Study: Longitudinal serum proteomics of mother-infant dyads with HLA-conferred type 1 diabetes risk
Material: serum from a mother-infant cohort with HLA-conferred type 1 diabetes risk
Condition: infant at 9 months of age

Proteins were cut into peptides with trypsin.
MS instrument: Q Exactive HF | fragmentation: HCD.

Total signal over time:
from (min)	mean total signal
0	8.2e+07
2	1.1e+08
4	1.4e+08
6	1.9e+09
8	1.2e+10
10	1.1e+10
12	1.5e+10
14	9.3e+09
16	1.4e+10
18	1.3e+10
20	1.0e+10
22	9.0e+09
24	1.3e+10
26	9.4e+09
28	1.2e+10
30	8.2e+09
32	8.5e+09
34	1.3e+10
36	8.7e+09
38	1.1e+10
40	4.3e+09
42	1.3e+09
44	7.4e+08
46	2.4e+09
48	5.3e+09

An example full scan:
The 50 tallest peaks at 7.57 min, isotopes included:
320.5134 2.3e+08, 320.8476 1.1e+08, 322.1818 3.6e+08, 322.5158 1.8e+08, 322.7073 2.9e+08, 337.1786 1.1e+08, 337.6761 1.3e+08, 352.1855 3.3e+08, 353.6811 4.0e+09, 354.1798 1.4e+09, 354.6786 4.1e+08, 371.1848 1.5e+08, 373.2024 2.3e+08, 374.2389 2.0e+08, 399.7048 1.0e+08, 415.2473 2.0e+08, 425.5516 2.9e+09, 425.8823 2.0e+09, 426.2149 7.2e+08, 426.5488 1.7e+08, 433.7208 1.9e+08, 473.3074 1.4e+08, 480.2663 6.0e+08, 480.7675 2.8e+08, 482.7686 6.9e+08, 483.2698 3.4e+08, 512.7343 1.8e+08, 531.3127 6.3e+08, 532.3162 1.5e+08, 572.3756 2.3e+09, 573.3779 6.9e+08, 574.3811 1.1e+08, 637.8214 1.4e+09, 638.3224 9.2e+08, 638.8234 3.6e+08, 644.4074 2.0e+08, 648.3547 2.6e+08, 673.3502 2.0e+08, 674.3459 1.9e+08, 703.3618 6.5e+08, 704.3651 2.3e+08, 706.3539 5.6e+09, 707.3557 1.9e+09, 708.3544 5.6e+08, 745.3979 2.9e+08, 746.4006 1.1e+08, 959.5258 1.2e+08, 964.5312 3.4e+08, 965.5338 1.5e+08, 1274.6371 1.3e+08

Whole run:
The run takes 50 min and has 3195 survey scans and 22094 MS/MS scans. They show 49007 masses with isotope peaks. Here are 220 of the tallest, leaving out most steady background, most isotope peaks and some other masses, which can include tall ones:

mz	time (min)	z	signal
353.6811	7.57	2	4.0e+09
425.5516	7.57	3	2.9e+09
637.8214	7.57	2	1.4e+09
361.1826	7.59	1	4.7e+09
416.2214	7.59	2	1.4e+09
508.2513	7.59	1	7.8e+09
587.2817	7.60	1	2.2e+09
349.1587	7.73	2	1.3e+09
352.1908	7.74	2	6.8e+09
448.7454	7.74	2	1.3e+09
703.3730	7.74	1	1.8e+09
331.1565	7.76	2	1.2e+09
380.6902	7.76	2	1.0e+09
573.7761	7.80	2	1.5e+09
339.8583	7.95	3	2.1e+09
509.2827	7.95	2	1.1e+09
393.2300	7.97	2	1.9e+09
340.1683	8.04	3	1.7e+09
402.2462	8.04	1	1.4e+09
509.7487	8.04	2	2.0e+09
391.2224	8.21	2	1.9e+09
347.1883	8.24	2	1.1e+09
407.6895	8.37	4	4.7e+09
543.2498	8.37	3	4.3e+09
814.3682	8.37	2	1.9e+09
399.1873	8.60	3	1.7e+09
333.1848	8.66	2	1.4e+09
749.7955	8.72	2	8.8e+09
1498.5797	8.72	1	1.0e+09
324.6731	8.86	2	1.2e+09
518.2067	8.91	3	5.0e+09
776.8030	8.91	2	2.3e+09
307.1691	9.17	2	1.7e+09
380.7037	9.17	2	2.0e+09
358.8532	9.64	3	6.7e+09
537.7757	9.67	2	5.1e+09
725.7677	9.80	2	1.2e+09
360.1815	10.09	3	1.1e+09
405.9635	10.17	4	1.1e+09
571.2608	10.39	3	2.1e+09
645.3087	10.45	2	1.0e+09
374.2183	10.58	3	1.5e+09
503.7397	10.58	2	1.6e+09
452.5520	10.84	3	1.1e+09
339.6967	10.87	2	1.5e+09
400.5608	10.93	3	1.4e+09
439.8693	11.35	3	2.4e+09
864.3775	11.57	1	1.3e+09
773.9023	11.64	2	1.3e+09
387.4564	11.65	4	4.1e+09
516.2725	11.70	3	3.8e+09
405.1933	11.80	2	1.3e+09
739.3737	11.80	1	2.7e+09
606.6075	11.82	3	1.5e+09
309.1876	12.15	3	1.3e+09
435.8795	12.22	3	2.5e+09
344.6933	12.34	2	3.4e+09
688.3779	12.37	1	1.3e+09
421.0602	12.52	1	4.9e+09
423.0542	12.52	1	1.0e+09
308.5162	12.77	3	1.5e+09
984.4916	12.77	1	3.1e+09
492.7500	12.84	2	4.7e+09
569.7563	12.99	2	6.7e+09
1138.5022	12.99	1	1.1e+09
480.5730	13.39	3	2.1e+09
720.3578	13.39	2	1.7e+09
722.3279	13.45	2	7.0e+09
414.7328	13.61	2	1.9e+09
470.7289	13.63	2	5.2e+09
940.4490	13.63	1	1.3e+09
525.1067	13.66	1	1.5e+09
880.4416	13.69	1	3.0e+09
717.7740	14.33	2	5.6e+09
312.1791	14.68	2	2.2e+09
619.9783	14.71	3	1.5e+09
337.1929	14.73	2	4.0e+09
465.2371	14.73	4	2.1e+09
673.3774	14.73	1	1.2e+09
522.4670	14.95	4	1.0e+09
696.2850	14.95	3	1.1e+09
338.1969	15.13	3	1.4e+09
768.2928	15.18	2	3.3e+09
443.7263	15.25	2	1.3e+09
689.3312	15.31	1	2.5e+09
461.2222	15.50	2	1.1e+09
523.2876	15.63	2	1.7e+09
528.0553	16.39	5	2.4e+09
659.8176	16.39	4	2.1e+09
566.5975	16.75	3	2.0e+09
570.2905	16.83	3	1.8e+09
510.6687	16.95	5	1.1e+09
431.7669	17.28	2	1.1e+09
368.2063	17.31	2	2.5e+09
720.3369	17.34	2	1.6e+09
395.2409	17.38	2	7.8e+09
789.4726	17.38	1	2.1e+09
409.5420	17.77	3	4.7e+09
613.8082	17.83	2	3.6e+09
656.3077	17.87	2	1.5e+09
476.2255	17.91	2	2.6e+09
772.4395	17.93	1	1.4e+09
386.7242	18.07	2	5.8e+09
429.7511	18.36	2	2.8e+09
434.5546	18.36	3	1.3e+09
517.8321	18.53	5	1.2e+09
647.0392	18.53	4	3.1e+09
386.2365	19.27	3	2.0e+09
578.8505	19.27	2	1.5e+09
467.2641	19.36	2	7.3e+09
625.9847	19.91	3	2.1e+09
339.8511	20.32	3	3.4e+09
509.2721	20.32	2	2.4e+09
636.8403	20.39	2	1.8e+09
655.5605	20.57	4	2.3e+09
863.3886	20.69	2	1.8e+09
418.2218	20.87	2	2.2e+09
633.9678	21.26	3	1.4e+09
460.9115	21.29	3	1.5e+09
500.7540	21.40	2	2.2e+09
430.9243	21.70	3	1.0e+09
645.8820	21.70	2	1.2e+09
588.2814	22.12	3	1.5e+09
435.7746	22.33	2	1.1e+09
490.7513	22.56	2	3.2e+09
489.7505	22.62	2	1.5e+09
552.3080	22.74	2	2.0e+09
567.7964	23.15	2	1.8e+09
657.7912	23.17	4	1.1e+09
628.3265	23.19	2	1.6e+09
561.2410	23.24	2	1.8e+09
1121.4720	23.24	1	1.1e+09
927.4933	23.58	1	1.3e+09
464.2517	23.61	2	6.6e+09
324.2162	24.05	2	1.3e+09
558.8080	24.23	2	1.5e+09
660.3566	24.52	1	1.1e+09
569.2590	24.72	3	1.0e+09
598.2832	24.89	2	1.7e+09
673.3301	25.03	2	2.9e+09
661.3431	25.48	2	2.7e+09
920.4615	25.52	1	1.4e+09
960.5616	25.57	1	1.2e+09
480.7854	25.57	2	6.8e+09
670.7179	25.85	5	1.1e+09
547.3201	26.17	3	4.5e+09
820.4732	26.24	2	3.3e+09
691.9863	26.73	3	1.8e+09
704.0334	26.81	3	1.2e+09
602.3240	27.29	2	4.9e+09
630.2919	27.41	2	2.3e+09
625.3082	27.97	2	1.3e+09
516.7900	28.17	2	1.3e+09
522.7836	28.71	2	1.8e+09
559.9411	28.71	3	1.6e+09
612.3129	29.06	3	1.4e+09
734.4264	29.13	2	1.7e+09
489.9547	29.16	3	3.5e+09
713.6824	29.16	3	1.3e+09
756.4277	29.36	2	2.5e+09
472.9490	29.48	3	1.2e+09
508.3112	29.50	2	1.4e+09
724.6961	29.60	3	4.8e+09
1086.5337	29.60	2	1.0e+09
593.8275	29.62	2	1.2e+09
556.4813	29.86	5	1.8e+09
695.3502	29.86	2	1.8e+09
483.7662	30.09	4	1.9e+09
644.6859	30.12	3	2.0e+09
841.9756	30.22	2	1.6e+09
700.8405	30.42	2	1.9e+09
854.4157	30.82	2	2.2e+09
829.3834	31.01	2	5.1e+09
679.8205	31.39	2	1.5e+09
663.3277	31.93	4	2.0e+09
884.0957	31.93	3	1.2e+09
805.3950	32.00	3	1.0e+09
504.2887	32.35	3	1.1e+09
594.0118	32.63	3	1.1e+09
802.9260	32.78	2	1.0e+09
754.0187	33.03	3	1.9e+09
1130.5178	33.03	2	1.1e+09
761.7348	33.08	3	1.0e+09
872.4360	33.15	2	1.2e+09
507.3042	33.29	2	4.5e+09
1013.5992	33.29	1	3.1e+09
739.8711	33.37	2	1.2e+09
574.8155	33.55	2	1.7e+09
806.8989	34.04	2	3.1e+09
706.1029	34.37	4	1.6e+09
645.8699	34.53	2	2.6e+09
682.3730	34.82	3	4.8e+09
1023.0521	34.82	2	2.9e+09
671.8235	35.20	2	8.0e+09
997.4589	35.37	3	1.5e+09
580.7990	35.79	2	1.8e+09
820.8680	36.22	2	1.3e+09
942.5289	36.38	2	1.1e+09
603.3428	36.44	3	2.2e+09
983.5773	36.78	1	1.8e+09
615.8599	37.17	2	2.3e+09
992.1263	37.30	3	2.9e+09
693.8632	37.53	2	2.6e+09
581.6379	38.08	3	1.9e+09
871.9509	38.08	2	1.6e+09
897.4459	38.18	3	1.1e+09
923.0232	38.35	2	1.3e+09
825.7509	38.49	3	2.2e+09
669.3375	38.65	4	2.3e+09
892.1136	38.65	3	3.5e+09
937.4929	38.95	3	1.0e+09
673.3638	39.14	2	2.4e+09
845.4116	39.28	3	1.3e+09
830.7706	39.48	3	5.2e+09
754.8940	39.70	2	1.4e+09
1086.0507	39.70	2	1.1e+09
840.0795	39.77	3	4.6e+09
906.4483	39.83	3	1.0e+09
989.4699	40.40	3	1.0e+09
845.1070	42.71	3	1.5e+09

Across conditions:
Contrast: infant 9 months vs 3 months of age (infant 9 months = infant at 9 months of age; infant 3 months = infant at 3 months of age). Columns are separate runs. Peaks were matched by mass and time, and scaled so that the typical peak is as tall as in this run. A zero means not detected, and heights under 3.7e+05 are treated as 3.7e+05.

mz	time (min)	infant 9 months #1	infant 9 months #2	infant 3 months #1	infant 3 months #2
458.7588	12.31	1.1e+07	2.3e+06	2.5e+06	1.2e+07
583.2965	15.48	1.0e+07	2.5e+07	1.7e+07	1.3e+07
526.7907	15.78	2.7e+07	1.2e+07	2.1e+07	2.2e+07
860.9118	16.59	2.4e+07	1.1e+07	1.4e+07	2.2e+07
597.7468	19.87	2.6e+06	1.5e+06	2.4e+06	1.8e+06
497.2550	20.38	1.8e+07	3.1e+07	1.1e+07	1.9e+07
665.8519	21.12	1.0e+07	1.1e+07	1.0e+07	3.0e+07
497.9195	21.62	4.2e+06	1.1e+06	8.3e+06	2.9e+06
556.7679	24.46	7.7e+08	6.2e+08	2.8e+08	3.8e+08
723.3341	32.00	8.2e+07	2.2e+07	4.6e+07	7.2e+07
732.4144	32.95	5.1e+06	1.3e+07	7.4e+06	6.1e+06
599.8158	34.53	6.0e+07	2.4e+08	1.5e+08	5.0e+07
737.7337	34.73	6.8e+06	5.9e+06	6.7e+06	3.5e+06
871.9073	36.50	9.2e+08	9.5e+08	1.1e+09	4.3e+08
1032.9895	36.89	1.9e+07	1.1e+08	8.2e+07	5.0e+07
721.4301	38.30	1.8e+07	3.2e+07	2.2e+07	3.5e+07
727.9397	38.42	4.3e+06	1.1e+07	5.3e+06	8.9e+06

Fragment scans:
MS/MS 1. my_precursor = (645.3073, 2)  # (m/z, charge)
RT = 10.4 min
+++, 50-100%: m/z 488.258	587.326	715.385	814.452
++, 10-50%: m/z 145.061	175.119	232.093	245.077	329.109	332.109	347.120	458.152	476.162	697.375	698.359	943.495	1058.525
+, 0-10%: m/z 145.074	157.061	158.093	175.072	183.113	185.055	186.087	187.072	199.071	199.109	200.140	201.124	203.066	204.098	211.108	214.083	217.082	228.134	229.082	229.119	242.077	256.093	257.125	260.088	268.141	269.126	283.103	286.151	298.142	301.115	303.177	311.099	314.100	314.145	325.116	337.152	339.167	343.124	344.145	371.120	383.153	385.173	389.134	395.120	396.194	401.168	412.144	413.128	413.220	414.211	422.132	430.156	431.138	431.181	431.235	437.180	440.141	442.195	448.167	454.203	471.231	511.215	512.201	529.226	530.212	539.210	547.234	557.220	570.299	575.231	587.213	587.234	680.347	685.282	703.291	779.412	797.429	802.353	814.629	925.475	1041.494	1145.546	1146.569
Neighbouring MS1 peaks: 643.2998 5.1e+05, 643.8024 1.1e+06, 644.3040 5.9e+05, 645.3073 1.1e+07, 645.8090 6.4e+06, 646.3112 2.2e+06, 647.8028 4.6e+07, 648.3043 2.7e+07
Annotation:
145.061	b2
158.093	y1-NH3
175.072	internal SD-CO
175.119	y1
185.055	internal SD-H2O
186.087	internal GQ
200.140	internal VQ-CO
201.124	internal EV-CO
203.066	internal SD
204.098	a3
211.108	internal EV-H2O
214.083	b3-H2O
217.082	internal DE-CO
228.134	internal VQ
229.119	internal EV
232.093	b3
242.077	internal GSD-H2O
245.077	internal DE
257.125	internal QQ
260.088	internal GSD
286.151	y2-NH3
303.177	y2
314.100	internal SDE-H2O
314.145	internal GQQ
329.109	b4-H2O
332.109	internal SDE
344.145	internal DEV
347.120	b4
414.211	y3-NH3
431.235	y3
448.167	a5
458.152	b5-H2O
471.231	y4-NH3
476.162	b5
488.258	y4
547.234	a6
557.220	b6-H2O
570.299	y5-NH3
575.231	b6
587.326	y5
685.282	b7-H2O
698.359	y6-NH3
703.291	b7
715.385	y6
797.429	y7-NH3
802.353	b8
814.452	y7
943.495	y8
1041.494	y9-NH3
1058.525	y9
1145.546	y10
Top hit: SGSDEVQVGQQR (99%)
From: Complement C3 (C3, P01024)

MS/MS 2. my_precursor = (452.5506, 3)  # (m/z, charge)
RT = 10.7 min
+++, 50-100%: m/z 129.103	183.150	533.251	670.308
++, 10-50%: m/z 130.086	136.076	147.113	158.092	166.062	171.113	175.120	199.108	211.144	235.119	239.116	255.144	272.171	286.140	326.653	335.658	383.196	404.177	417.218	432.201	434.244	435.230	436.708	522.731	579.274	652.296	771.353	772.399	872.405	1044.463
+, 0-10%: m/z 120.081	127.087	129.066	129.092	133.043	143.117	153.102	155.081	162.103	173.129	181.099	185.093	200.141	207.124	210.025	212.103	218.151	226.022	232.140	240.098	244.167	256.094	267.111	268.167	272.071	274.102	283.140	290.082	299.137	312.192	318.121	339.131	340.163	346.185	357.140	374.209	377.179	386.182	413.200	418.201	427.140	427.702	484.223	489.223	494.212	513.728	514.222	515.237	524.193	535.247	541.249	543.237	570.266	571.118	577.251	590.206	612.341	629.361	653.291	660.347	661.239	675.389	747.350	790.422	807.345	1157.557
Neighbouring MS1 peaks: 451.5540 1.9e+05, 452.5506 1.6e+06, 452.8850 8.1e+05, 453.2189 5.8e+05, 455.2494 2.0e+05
Annotation:
133.043	immonium C(cam)
158.092	y1-NH3
171.113	a2
175.120	y1
181.099	b2-H2O
183.150	internal PL-CO
199.108	b2
211.144	internal PL
239.116	internal TH
255.144	y2-NH3
256.094	internal GDT-H2O
268.167	internal PLG
272.171	y2
274.102	internal GDT
286.140	internal LGD
312.192	b3
326.653	y5-H2O++
335.658	y5++
340.163	internal TTH
377.179	y6-H2O++
386.182	y6++
427.702	y7-H2O++
432.201	y3
436.708	y7++
494.212	y8++
513.728	y9-H2O++
514.222	y9-NH3++
515.237	y4-H2O
522.731	y9++
533.251	y4
570.266	y10-H2O++
579.274	y10++
652.296	y5-H2O
653.291	y5-NH3
670.308	y5
771.353	y6
872.405	y7
1044.463	y9
1157.557	y10
Top hit: TPLGDTTHTC(cam)PR (99%)
From: Immunoglobulin heavy constant gamma 3 (IGHG3, P01860)

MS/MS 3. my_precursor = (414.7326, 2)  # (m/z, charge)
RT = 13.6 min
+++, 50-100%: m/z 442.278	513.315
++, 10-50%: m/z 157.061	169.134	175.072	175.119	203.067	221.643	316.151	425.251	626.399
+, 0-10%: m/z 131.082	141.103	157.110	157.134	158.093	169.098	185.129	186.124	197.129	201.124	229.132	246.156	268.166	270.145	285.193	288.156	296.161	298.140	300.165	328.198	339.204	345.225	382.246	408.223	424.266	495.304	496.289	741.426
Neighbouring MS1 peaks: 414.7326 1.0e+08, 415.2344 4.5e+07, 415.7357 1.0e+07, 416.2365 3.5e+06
Annotation:
141.103	internal AP-CO
157.110	y1-H2O
157.134	internal IA-CO
158.093	y1-NH3
169.098	internal AP
169.134	internal PV-CO
175.072	a2
175.119	y1
185.129	internal IA
197.129	internal PV
203.067	b2
221.643	y4++
229.132	y2-NH3
246.156	y2
268.166	internal APV
288.156	a3
298.140	b3-H2O
316.151	b3
328.198	y3-NH3
339.204	internal APVA
345.225	y3
424.266	y4-H2O
425.251	y4-NH3
442.278	y4
496.289	y5-NH3
513.315	y5
626.399	y6
741.426	y7
Top hit: SDIAPVAR (99%)
From: Alpha-2-macroglobulin (A2M, P01023)

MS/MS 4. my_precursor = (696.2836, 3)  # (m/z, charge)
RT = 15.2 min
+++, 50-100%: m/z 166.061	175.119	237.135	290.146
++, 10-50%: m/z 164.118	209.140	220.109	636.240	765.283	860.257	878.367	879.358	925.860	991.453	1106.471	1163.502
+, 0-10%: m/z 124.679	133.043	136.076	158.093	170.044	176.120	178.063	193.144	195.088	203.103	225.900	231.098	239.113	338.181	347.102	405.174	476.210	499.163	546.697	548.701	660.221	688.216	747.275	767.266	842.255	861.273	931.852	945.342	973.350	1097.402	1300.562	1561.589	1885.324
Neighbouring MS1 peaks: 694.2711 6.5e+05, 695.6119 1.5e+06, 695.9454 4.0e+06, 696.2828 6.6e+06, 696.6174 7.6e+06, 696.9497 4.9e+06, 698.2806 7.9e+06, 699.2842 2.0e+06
Annotation:
133.043	immonium C(cam)
158.093	y1-NH3
175.119	y1
195.088	internal HG
203.103	internal TE-CO
209.140	a2
231.098	internal TE
237.135	b2
239.113	internal HT
290.146	y2
338.181	b3
347.102	internal C(cam)AD
405.174	y3
476.210	y4
548.701	b9++
636.240	y5
747.275	y6-H2O
765.283	y6
878.367	y7
925.860	y15++
991.453	y8
1106.471	y9
1163.502	y10
1300.562	y11
Top hit: VHTEC(cam)C(cam)HGDLLEC(cam)ADDR (99%)
From: Albumin (ALB, P02768)

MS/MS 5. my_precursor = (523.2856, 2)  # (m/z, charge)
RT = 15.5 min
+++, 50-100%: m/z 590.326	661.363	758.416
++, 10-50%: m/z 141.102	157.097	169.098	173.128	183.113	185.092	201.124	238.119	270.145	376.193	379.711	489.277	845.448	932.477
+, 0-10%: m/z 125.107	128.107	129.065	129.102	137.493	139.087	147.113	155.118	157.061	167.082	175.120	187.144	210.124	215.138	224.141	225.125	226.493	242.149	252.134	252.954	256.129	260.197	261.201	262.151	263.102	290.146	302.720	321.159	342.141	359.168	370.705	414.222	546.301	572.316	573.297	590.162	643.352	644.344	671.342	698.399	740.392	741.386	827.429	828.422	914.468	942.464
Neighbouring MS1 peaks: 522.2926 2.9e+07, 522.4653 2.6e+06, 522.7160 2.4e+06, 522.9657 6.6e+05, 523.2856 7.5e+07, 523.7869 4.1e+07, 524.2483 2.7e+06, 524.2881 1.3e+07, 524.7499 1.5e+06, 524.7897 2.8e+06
Annotation:
141.102	internal PA-CO
157.097	internal SP-CO
167.082	internal SP-H2O
169.098	internal PA
173.128	a2
175.120	y1
183.113	b2-H2O
185.092	internal SP
187.144	internal TL-CO
201.124	b2
215.138	internal TL
238.119	internal SPA-H2O
256.129	internal SPA
262.151	y2
270.145	b3-H2O
359.168	y3-NH3
370.705	y7-H2O++
376.193	y3
379.711	y7++
414.222	y8-H2O++
489.277	y4
572.316	y5-H2O
573.297	y5-NH3
590.326	y5
643.352	y6-H2O
661.363	y6
741.386	y7-NH3
758.416	y7
827.429	y8-H2O
828.422	y8-NH3
845.448	y8
914.468	y9-H2O
932.477	y9
Top hit: LSSPATLNSR (99%)
From: Trypsin (P00761, Sus scrofa), a common contaminant

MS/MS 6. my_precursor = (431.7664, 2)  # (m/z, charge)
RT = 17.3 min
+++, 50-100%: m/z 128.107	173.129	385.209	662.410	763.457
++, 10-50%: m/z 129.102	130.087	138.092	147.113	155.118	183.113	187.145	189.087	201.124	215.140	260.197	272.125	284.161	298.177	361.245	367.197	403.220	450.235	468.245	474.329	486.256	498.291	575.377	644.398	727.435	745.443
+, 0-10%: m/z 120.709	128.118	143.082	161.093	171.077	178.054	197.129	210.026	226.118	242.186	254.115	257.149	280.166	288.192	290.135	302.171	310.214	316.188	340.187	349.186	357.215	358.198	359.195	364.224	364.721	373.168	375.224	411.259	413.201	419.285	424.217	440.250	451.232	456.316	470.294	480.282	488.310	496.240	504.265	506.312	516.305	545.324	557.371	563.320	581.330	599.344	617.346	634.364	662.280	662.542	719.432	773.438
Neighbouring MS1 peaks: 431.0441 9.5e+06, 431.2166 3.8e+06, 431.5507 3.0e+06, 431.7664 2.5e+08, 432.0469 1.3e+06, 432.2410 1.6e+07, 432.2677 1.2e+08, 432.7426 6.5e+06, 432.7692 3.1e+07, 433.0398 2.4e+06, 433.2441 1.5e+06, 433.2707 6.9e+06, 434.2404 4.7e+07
Annotation:
129.102	y1-H2O
130.087	y1-NH3
147.113	y1
161.093	internal TS-CO
171.077	internal TS-H2O
173.129	a2
183.113	b2-H2O
187.145	internal TL-CO
189.087	internal TS
197.129	internal TL-H2O
201.124	b2
215.140	internal TL
242.186	y2-H2O
260.197	y2
272.125	internal TST-H2O
284.161	internal STL-H2O
288.192	y5++
290.135	internal TST
298.177	internal TLT-H2O
302.171	internal STL
316.188	internal TLT
361.245	y3
403.220	internal TSTL
456.316	y4-H2O
474.329	y4
557.371	y5-H2O
575.377	y5
644.398	y6-H2O
662.410	y6
745.443	y7-H2O
763.457	y7
Top hit: VTSTLTIK (99%)
From: Immunoglobulin heavy constant mu (IGHM, P01871) (or a close relative)

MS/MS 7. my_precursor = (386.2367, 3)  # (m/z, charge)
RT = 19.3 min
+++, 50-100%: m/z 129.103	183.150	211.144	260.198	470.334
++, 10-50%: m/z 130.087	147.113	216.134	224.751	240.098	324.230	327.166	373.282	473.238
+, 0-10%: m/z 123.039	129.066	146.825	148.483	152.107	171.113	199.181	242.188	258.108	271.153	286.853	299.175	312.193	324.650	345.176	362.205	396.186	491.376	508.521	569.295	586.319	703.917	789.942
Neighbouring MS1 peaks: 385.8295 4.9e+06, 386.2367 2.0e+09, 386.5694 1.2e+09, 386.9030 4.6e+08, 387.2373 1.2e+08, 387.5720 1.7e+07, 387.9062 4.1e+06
Annotation:
129.103	y1-H2O
130.087	y1-NH3
147.113	y1
183.150	internal PL-CO
211.144	internal PL
216.134	b2
240.098	internal EQ-H2O
242.188	y2-H2O
258.108	internal EQ
260.198	y2
312.193	internal LTP
324.230	internal PLI
327.166	b3-H2O
345.176	b3
373.282	y3
470.334	y4
473.238	b4
569.295	b5-NH3
586.319	b5
Top hit: SKEQLTPLIK (99%)
From: Apolipoprotein A-II (APOA2, P02652)

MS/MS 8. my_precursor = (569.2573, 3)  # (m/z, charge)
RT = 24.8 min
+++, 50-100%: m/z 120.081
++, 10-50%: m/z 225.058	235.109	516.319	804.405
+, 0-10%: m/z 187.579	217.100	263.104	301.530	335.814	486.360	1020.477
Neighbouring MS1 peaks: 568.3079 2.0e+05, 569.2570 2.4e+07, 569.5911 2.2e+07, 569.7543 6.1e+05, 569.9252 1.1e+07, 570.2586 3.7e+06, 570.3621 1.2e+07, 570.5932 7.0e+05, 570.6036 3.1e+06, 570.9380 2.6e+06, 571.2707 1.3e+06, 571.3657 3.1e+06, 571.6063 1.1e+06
Annotation:
120.081	immonium F
235.109	a2
263.104	b2
516.319	y5
804.405	y8
1020.477	y10
Top hit: FDEFFSEGC(cam)APGSKK (90%)
From: Serotransferrin (TF, P02787)

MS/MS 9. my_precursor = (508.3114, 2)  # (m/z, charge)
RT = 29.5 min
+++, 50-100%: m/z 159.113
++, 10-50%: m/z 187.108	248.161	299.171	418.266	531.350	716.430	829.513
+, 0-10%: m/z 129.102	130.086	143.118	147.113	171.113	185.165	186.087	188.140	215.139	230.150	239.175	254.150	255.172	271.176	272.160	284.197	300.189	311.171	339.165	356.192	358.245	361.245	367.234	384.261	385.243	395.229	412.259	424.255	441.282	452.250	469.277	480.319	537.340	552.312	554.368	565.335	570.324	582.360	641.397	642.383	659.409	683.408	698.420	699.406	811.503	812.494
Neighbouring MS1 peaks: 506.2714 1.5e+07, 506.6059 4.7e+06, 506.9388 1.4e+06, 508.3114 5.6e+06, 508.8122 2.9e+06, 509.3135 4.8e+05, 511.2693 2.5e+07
Annotation:
129.102	y1-H2O
130.086	y1-NH3
143.118	internal LG-CO
147.113	y1
159.113	a2
171.113	internal LG
186.087	internal GQ
187.108	b2
215.139	internal IT
230.150	y2-H2O
248.161	y2
254.150	internal GIT-H2O
272.160	internal GIT
284.197	internal LGI
299.171	internal LGQ
300.189	b3
356.192	internal GQLG
361.245	y3
385.243	internal LGIT
412.259	internal LGQL
418.266	y4
531.350	y5
641.397	y6-H2O
642.383	y6-NH3
659.409	y6
698.420	y7-H2O
699.406	y7-NH3
716.430	y7
811.503	y8-H2O
812.494	y8-NH3
829.513	y8
Top hit: SVLGQLGITK (99%)
From: Alpha-1-antitrypsin (SERPINA1, P01009)

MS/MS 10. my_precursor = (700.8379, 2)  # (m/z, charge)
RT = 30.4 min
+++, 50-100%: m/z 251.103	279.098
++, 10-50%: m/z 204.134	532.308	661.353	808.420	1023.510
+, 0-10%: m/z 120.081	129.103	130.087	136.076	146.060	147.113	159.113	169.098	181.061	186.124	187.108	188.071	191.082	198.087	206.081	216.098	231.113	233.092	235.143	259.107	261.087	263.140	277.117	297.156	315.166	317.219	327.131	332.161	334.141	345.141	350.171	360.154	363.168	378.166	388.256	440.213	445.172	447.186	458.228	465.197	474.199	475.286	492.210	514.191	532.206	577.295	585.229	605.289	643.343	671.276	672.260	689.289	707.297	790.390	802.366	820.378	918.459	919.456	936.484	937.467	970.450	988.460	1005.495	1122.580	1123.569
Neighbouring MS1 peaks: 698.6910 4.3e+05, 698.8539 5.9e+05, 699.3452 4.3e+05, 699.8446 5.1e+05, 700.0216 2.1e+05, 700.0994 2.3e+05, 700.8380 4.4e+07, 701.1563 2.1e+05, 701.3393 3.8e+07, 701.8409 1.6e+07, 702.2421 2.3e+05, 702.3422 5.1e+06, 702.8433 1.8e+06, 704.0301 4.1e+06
Annotation:
120.081	immonium F
129.103	y1-H2O
130.087	y1-NH3
136.076	immonium Y
147.113	y1
186.124	y2-H2O
187.108	y2-NH3
198.087	internal SQ-H2O
204.134	y2
216.098	internal SQ
235.143	internal YV-CO
251.103	a2
259.107	internal FE-H2O
261.087	b2-H2O
263.140	internal YV
277.117	internal FE
279.098	b2
297.156	internal VSQ-H2O
315.166	internal VSQ
317.219	y3
334.141	internal FEG
345.141	internal EGSA
350.171	a3
360.154	b3-H2O
363.168	internal SQF
378.166	b3
388.256	y4
447.186	b4-H2O
465.197	b4
475.286	y5
492.210	internal SQFE
532.308	y6
643.343	y7-H2O
661.353	y7
808.420	y8
919.456	y9-NH3
936.484	y9
1005.495	y10-H2O
1023.510	y10
1122.580	y11
Top hit: DYVSQFEGSALGK (99%)
From: Apolipoprotein A-I (APOA1, P02647)

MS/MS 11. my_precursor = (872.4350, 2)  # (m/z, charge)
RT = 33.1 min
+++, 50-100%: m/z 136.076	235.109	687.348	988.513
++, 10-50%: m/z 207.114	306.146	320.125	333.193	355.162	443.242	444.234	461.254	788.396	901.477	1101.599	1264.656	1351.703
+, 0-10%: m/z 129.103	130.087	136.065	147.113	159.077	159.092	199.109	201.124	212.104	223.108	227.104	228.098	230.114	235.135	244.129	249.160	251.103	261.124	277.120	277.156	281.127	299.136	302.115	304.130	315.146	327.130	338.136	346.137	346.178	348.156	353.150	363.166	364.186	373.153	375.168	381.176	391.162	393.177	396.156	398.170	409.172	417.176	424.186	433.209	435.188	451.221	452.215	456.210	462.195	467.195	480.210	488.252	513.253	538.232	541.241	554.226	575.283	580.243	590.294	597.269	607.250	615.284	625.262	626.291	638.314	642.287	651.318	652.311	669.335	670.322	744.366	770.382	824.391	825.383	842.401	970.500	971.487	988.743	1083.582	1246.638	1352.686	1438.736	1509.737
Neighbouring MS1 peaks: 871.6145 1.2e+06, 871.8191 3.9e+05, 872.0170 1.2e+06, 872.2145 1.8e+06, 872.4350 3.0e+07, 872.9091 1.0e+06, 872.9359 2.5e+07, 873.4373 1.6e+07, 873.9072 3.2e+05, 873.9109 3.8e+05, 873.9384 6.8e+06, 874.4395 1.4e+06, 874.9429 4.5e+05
Annotation:
129.103	y1-H2O
130.087	y1-NH3
136.076	immonium Y
147.113	y1
159.077	internal AS
159.092	immonium W
199.109	internal TP
201.124	internal LS
207.114	a2
212.104	internal AAS-H2O
223.108	internal SY-CO
227.104	internal PE
230.114	internal AAS
235.109	b2
249.160	internal YL-CO
251.103	internal SY
277.156	internal YL
306.146	b3
315.146	internal QW
320.125	internal SSY-H2O
333.193	y2
338.136	internal SSY
346.178	internal SYL-H2O
355.162	internal PEQ
364.186	internal SYL
375.168	b4-H2O
393.177	b4
409.172	internal ASSY
443.242	y3-H2O
451.221	internal SSYL
452.215	a5
456.210	internal TPEQ
461.254	y3
462.195	b5-H2O
480.210	b5
541.241	internal PEQW
590.294	y4
625.262	b6-H2O
669.335	y5-H2O
670.322	y5-NH3
687.348	y5
770.382	y6-H2O
788.396	y6
825.383	b8-H2O
901.477	y7
970.500	y8-H2O
971.487	y8-NH3
988.513	y8
1083.582	y9-H2O
1101.599	y9
1246.638	y10-H2O
1264.656	y10
1351.703	y11
1438.736	y12
Top hit: YAASSYLSLTPEQWK (99%)
From: Immunoglobulin lambda-1 light chain (P0DOX8) (or a close relative)

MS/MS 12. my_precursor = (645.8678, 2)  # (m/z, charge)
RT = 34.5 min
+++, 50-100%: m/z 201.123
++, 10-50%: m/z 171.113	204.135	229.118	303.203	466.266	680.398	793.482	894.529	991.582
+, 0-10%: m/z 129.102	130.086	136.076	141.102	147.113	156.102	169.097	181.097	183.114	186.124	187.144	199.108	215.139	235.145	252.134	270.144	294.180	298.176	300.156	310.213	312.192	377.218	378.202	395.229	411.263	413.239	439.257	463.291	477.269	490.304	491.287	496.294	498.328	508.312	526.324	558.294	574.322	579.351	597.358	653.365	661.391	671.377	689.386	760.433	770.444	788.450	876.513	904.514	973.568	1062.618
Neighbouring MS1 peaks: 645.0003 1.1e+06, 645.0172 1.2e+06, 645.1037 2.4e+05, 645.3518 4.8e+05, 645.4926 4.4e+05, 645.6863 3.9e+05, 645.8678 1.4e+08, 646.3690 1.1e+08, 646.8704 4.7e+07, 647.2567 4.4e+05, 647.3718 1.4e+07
Annotation:
129.102	y1-H2O
130.086	y1-NH3
136.076	immonium Y
141.102	internal AP-CO
147.113	y1
169.097	internal AP
171.113	internal PT-CO
181.097	internal PT-H2O
186.124	y2-H2O
187.144	internal TL-CO
199.108	internal PT
201.123	a2
204.135	y2
215.139	internal TL
229.118	b2
252.134	internal APT-H2O
270.144	internal APT
294.180	internal PTL-H2O
300.156	b3
303.203	y3
312.192	internal PTL
378.202	internal TLY
413.239	internal PTLT
439.257	y8-NH3++
466.266	y4
477.269	internal TLYV
491.287	internal LTLY
496.294	y9++
526.324	internal PTLTL
579.351	y5
680.398	y6
689.386	internal PTLTLY
793.482	y7
876.513	y8-H2O
894.529	y8
973.568	y9-H2O
991.582	y9
1062.618	y10
Top hit: DIAPTLTLYVGK (99%)
From: Haptoglobin (HP, P00738) (or a close relative)

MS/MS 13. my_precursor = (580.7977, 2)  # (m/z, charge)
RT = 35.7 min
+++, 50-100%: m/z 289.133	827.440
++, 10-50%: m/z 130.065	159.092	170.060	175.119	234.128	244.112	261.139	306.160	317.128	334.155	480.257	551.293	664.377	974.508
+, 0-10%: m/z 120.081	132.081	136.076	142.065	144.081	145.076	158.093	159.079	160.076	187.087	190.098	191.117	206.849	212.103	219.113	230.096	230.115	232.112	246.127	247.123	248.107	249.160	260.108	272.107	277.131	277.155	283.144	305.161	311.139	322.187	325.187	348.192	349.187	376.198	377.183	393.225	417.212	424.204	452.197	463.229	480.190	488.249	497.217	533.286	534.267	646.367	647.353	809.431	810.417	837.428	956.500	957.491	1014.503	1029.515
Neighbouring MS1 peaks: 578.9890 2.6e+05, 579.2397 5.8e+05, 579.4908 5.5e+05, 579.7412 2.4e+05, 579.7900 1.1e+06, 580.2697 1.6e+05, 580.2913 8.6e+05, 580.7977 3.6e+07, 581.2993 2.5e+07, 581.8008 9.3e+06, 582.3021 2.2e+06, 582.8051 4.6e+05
Annotation:
120.081	immonium F
136.076	immonium Y
158.093	y1-NH3
159.092	immonium W
175.119	y1
191.117	internal AF-CO
212.103	internal ASA-H2O
219.113	internal AF
230.115	internal ASA
249.160	internal YI-CO
277.155	internal YI
283.144	internal FY-CO
305.161	y2-NH3
306.160	a2
311.139	internal FY
322.187	y2
334.155	b2
348.192	internal YIA
376.198	y3-NH3
377.183	internal ASAF
393.225	y3
463.229	y4-NH3
480.257	y4
497.217	b3
533.286	y5-H2O
534.267	y5-NH3
551.293	y5
646.367	y6-H2O
647.353	y6-NH3
664.377	y6
809.431	y7-H2O
810.417	y7-NH3
827.440	y7
956.500	y8-H2O
957.491	y8-NH3
974.508	y8
Top hit: WFYIASAFR (99%)
From: Alpha-1-acid glycoprotein 1 (ORM1, P02763) (or a close relative)

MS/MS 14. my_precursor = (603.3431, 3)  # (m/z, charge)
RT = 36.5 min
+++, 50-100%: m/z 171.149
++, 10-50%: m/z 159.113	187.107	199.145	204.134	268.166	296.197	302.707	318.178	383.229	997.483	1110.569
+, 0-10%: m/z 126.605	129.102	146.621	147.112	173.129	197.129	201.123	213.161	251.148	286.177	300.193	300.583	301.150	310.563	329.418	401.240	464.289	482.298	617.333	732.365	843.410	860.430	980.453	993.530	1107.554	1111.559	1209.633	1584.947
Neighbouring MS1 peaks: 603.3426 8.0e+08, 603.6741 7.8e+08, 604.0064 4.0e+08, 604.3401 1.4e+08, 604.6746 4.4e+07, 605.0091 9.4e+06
Annotation:
129.102	y1-H2O
147.112	y1
171.149	a2
173.129	internal TV-CO
187.107	y2-NH3
199.145	b2
201.123	internal TV
204.134	y2
213.161	internal VL
251.148	internal LH
268.166	b3-H2O
286.177	b3
300.193	internal SVL
301.150	y3-NH3
318.178	y3
401.240	internal SVLT
617.333	y5
732.365	y6
843.410	y7-NH3
860.430	y7
980.453	y8-NH3
997.483	y8
1110.569	y9
1209.633	y10
Top hit: VVSVLTVLHQDWLNGK (99%)
From: Immunoglobulin gamma-1 heavy chain (P0DOX5) (or a close relative)

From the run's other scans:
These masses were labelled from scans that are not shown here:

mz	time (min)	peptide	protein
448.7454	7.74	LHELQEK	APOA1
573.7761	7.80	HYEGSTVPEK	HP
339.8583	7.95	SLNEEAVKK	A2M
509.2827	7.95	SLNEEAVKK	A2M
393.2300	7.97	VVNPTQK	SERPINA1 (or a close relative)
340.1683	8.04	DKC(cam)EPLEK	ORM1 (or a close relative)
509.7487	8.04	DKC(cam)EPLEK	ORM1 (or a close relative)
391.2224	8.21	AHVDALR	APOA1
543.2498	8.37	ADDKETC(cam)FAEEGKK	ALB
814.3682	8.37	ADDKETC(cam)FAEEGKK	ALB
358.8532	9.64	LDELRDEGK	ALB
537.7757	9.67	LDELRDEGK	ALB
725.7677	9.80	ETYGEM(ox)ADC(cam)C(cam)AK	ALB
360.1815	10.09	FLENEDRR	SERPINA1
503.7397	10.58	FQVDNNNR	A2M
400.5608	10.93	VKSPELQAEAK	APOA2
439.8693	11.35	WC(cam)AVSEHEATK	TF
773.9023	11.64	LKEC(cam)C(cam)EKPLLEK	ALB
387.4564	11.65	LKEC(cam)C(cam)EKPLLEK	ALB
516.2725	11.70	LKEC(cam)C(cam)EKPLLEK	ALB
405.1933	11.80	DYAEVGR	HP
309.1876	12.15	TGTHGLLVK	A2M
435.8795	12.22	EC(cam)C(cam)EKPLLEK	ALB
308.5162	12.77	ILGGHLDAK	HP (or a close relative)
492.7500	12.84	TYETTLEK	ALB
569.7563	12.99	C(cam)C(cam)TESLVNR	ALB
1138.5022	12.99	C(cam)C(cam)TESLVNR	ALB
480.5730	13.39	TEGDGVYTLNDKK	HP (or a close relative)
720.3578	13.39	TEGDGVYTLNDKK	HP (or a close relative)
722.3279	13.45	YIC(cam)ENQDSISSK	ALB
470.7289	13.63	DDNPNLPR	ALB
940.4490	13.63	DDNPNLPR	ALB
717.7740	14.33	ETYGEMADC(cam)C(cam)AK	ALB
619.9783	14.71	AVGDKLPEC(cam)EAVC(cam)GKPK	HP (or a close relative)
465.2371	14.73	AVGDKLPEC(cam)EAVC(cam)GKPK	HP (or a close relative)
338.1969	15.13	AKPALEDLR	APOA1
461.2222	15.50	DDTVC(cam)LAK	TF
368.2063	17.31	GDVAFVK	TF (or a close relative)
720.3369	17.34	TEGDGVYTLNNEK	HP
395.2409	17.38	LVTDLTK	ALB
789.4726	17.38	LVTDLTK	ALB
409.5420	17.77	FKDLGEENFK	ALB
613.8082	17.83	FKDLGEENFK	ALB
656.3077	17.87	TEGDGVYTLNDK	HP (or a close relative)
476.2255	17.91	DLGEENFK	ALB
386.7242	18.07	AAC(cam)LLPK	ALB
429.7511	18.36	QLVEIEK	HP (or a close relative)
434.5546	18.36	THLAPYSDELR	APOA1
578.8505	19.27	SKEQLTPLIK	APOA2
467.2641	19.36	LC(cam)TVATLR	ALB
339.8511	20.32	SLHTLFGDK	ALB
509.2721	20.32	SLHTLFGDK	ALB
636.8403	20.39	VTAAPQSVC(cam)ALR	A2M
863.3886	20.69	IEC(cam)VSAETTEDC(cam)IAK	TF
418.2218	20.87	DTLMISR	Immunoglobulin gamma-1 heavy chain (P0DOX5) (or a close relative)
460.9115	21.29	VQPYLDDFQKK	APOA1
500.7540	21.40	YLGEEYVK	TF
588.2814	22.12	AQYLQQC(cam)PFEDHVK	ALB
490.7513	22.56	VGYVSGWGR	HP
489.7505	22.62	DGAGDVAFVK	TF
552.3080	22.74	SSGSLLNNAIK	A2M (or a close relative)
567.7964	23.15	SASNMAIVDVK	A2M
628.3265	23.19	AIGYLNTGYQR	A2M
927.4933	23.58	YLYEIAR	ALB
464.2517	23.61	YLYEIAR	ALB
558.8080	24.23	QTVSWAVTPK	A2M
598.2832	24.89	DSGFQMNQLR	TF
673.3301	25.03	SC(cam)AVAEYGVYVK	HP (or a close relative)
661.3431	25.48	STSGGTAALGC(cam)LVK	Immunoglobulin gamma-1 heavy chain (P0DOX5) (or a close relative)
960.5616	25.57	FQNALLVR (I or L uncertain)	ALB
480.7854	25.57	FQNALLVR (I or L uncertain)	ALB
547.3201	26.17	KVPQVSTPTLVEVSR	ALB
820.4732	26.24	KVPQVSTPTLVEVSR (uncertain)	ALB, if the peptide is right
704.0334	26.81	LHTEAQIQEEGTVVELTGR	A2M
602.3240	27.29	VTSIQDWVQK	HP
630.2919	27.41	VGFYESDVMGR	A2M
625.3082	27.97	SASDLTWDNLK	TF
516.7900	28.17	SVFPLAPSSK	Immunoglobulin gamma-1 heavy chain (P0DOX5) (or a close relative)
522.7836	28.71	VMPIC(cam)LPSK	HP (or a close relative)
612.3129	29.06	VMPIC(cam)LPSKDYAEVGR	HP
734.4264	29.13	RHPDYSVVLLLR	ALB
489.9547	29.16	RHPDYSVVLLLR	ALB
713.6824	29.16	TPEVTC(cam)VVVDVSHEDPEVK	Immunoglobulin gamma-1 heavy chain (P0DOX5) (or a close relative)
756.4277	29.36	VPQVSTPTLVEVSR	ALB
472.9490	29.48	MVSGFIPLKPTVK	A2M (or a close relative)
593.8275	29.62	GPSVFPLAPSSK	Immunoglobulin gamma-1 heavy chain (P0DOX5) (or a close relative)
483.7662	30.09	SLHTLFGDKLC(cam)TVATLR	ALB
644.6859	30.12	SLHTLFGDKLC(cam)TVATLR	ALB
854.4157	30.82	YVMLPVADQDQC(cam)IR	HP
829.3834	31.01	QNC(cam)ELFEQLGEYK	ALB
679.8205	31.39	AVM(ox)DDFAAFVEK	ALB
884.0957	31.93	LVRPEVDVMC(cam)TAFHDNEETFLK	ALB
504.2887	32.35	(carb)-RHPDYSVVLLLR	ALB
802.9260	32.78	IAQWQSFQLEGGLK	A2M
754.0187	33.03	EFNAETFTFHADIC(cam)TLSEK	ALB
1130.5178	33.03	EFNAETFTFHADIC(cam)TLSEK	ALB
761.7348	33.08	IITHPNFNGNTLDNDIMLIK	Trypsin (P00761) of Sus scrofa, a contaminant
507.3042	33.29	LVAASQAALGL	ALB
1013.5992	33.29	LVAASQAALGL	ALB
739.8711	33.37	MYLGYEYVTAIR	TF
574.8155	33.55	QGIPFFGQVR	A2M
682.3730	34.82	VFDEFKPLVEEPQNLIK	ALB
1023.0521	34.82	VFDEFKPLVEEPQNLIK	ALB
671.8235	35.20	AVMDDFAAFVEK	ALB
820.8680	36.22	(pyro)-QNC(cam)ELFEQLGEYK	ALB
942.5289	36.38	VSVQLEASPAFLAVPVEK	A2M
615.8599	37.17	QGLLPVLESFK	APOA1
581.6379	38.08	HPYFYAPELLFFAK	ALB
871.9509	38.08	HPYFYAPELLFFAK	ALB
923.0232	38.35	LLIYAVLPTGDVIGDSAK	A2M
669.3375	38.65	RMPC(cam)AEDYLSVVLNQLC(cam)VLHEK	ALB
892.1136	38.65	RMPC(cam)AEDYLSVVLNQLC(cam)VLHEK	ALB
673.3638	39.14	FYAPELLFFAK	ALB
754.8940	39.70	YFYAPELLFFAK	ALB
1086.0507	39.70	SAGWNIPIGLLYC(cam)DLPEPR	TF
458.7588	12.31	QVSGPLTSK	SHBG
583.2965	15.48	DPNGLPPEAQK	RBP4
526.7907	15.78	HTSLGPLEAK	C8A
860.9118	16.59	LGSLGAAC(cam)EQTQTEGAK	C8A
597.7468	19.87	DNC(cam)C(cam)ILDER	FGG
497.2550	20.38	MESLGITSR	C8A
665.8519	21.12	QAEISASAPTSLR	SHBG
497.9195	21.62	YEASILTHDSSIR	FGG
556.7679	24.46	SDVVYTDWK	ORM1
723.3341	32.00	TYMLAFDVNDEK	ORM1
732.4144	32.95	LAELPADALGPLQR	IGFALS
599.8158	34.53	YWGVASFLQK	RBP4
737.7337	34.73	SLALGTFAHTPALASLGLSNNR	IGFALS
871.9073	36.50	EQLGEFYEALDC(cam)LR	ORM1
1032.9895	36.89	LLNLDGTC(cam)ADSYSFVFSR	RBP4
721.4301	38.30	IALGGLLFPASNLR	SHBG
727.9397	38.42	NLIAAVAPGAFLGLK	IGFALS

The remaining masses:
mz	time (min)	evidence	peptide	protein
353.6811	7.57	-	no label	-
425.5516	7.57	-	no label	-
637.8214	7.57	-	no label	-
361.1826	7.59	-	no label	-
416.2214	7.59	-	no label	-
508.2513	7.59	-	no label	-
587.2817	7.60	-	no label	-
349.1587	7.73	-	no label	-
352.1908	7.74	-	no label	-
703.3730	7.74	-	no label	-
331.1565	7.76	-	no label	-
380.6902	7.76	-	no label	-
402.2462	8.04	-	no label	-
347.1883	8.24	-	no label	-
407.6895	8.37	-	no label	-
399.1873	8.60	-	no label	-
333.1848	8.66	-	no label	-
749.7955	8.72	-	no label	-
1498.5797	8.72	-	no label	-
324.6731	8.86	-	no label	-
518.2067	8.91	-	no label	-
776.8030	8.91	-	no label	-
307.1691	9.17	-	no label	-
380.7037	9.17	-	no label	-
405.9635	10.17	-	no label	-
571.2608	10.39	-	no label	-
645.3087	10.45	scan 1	SGSDEVQVGQQR	C3
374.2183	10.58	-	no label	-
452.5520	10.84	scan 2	TPLGDTTHTC(cam)PR	IGHG3
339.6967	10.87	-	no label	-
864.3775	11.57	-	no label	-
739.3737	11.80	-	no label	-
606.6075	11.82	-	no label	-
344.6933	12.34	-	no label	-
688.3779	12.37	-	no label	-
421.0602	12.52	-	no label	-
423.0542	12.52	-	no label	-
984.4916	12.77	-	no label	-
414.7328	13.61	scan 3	SDIAPVAR	A2M
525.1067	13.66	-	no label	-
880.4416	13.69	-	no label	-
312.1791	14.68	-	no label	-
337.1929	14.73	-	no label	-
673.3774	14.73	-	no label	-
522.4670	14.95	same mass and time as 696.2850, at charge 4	VHTEC(cam)C(cam)HGDLLEC(cam)ADDR	ALB
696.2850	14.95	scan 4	VHTEC(cam)C(cam)HGDLLEC(cam)ADDR	ALB
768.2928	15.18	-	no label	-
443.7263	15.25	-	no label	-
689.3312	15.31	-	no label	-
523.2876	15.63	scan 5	LSSPATLNSR	Trypsin (P00761) of Sus scrofa, a contaminant
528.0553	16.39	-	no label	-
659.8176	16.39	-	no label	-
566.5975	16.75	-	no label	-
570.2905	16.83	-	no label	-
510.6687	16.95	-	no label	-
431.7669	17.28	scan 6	VTSTLTIK	IGHM (or a close relative)
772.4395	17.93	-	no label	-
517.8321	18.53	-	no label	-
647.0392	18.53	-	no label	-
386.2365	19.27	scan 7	SKEQLTPLIK	APOA2
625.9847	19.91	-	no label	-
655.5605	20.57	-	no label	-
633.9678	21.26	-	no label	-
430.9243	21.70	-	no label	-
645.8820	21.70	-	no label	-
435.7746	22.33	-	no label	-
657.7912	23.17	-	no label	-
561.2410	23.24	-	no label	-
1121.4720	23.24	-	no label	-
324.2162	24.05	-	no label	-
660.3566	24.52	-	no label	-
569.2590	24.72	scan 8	FDEFFSEGC(cam)APGSKK	TF
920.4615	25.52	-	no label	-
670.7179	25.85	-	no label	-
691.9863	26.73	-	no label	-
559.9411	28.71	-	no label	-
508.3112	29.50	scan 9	SVLGQLGITK	SERPINA1
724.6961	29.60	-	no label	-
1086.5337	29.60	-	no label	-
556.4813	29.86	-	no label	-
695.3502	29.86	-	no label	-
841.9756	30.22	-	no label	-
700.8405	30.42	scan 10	DYVSQFEGSALGK	APOA1
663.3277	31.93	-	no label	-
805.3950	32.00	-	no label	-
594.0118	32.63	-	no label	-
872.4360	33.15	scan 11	YAASSYLSLTPEQWK	Immunoglobulin lambda-1 light chain (P0DOX8) (or a close relative)
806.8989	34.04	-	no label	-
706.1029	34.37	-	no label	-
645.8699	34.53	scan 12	DIAPTLTLYVGK	HP (or a close relative)
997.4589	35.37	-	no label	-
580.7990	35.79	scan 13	WFYIASAFR	ORM1 (or a close relative)
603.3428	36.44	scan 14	VVSVLTVLHQDWLNGK	Immunoglobulin gamma-1 heavy chain (P0DOX5) (or a close relative)
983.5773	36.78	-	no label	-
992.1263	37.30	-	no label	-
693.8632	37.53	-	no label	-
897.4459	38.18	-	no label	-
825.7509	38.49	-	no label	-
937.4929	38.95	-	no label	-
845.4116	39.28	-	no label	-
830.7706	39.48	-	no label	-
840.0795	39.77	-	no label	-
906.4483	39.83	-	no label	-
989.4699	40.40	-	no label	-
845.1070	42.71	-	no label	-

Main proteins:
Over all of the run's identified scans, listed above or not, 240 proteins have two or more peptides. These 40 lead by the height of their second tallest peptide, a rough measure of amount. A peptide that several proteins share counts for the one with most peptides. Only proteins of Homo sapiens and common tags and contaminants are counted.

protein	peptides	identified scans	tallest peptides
Albumin (ALB, P02768)	209	1434	8.0e+09 7.8e+09 7.3e+09
Haptoglobin (HP, P00738)	59	261	4.9e+09 3.2e+09 3.1e+09
Serotransferrin (TF, P02787)	95	268	2.5e+09 2.5e+09 2.4e+09
Apolipoprotein A-I (APOA1, P02647)	51	135	2.3e+09 2.3e+09 2.2e+09
Immunoglobulin gamma-1 heavy chain (P0DOX5)	39	108	2.7e+09 2.2e+09 2.2e+09
Alpha-2-macroglobulin (A2M, P01023)	171	545	2.3e+09 2.1e+09 2.0e+09
Alpha-1-acid glycoprotein 1 (ORM1, P02763)	17	54	2.0e+09 1.8e+09 9.2e+08
Trypsin (P00761, Sus scrofa), a common contaminant	12	30	2.4e+09 1.7e+09 1.3e+09
Alpha-1-antitrypsin (SERPINA1, P01009)	47	112	1.9e+09 1.4e+09 1.1e+09
Apolipoprotein A-II (APOA2, P02652)	19	42	2.0e+09 1.4e+09 1.0e+09
Complement C3 (C3, P01024)	196	434	1.0e+09 1.0e+09 7.6e+08
Hemopexin (HPX, P02790)	41	110	9.8e+08 9.3e+08 9.2e+08
Immunoglobulin lambda-1 light chain (P0DOX8) (or a close relative)	10	35	1.2e+09 8.9e+08 7.4e+08
Vitamin D-binding protein (GC, P02774)	41	80	7.7e+08 7.6e+08 4.9e+08
Immunoglobulin heavy constant mu (IGHM, P01871)	22	56	1.1e+09 6.4e+08 6.2e+08
Immunoglobulin heavy constant gamma 3 (IGHG3, P01860)	8	26	1.1e+09 5.5e+08 5.1e+07
Ceruloplasmin (CP, P00450)	89	196	9.7e+08 5.2e+08 4.0e+08
Alpha-1-antichymotrypsin (SERPINA3, P01011)	45	107	8.8e+08 5.1e+08 5.1e+08
Immunoglobulin kappa light chain (P0DOX7)	17	42	9.0e+08 5.1e+08 4.7e+08
Hemoglobin subunit beta (HBB, P68871)	17	35	8.0e+08 5.1e+08 4.0e+08
Alpha-2-HS-glycoprotein (AHSG, P02765)	17	53	7.6e+08 4.9e+08 4.6e+08
Plasma protease C1 inhibitor (SERPING1, P05155)	27	63	7.2e+08 4.5e+08 3.1e+08
Immunoglobulin heavy constant alpha 1 (IGHA1, P01876)	17	38	7.0e+08 4.5e+08 3.6e+08
Immunoglobulin heavy constant gamma 2 (IGHG2, P01859)	14	36	5.0e+08 4.4e+08 4.2e+08
Immunoglobulin kappa variable 2D-28 (IGKV2D-28, P01615)	4	5	3.9e+08 3.8e+08 8.7e+06
C4b-binding protein alpha chain (C4BPA, P04003)	36	74	3.8e+08 3.7e+08 2.4e+08
Hemoglobin subunit alpha (HBA1, P69905)	12	22	3.7e+08 3.7e+08 3.0e+08
Immunoglobulin alpha-2 heavy chain (P0DOX2)	7	8	8.2e+08 3.5e+08 9.2e+06
Apolipoprotein C-I (APOC1, P02654)	8	14	4.2e+08 3.4e+08 9.4e+07
Inter-alpha-trypsin inhibitor heavy chain H4 (ITIH4, Q14624)	47	88	3.7e+08 3.3e+08 2.2e+08
Complement factor B (CFB, P00751)	59	118	3.8e+08 3.2e+08 3.1e+08
Alpha-1-acid glycoprotein 2 (ORM2, P19652)	9	24	3.4e+08 3.1e+08 2.5e+08
Complement factor H (CFH, P08603)	77	155	3.6e+08 2.9e+08 2.8e+08
Immunoglobulin lambda constant 2 (IGLC2, P0DOY2) (or a close relative)	2	8	9.6e+08 2.7e+08
Apolipoprotein C-III (APOC3, P02656)	9	13	2.6e+08 2.5e+08 1.6e+08
Kininogen-1 (KNG1, P01042)	41	71	4.6e+08 2.4e+08 2.0e+08
Vitronectin (VTN, P04004)	18	32	2.9e+08 2.4e+08 1.7e+08
Alpha-1B-glycoprotein (A1BG, P04217)	17	33	2.9e+08 2.3e+08 2.2e+08
Apolipoprotein A-IV (APOA4, P06727)	41	72	2.5e+08 2.2e+08 2.0e+08
Fibrinogen alpha chain (FGA, P02671)	14	23	5.8e+08 2.2e+08 7.7e+07

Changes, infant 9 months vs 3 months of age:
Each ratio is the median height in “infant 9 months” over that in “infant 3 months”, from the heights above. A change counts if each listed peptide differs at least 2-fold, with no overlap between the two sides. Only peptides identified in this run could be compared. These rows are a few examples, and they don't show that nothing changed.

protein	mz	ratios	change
Insulin-like growth factor-binding protein complex acid labile subunit (IGFALS, P35858)	737.7337, 732.4144, 727.9397	1.2, 1.3, 1.1	not clearly different
Alpha-1-acid glycoprotein 1 (ORM1, P02763)	871.9073, 556.7679, 723.3341	1.2, 2.1, 0.88	not clearly different
Retinol-binding protein 4 (RBP4, P02753)	599.8158, 1032.9895, 583.2965	1.5, 0.98, 1.2	not clearly different
Complement component C8 alpha chain (C8A, P07357)	526.7907, 860.9118, 497.2550	0.91, 0.97, 1.6	not clearly different
Sex hormone-binding globulin (SHBG, P04278)	721.4301, 458.7588, 665.8519	0.88, 0.92, 0.53	not clearly different
Fibrinogen gamma chain (FGG, P02679)	497.9195, 597.7468	0.47, 0.98	not clearly different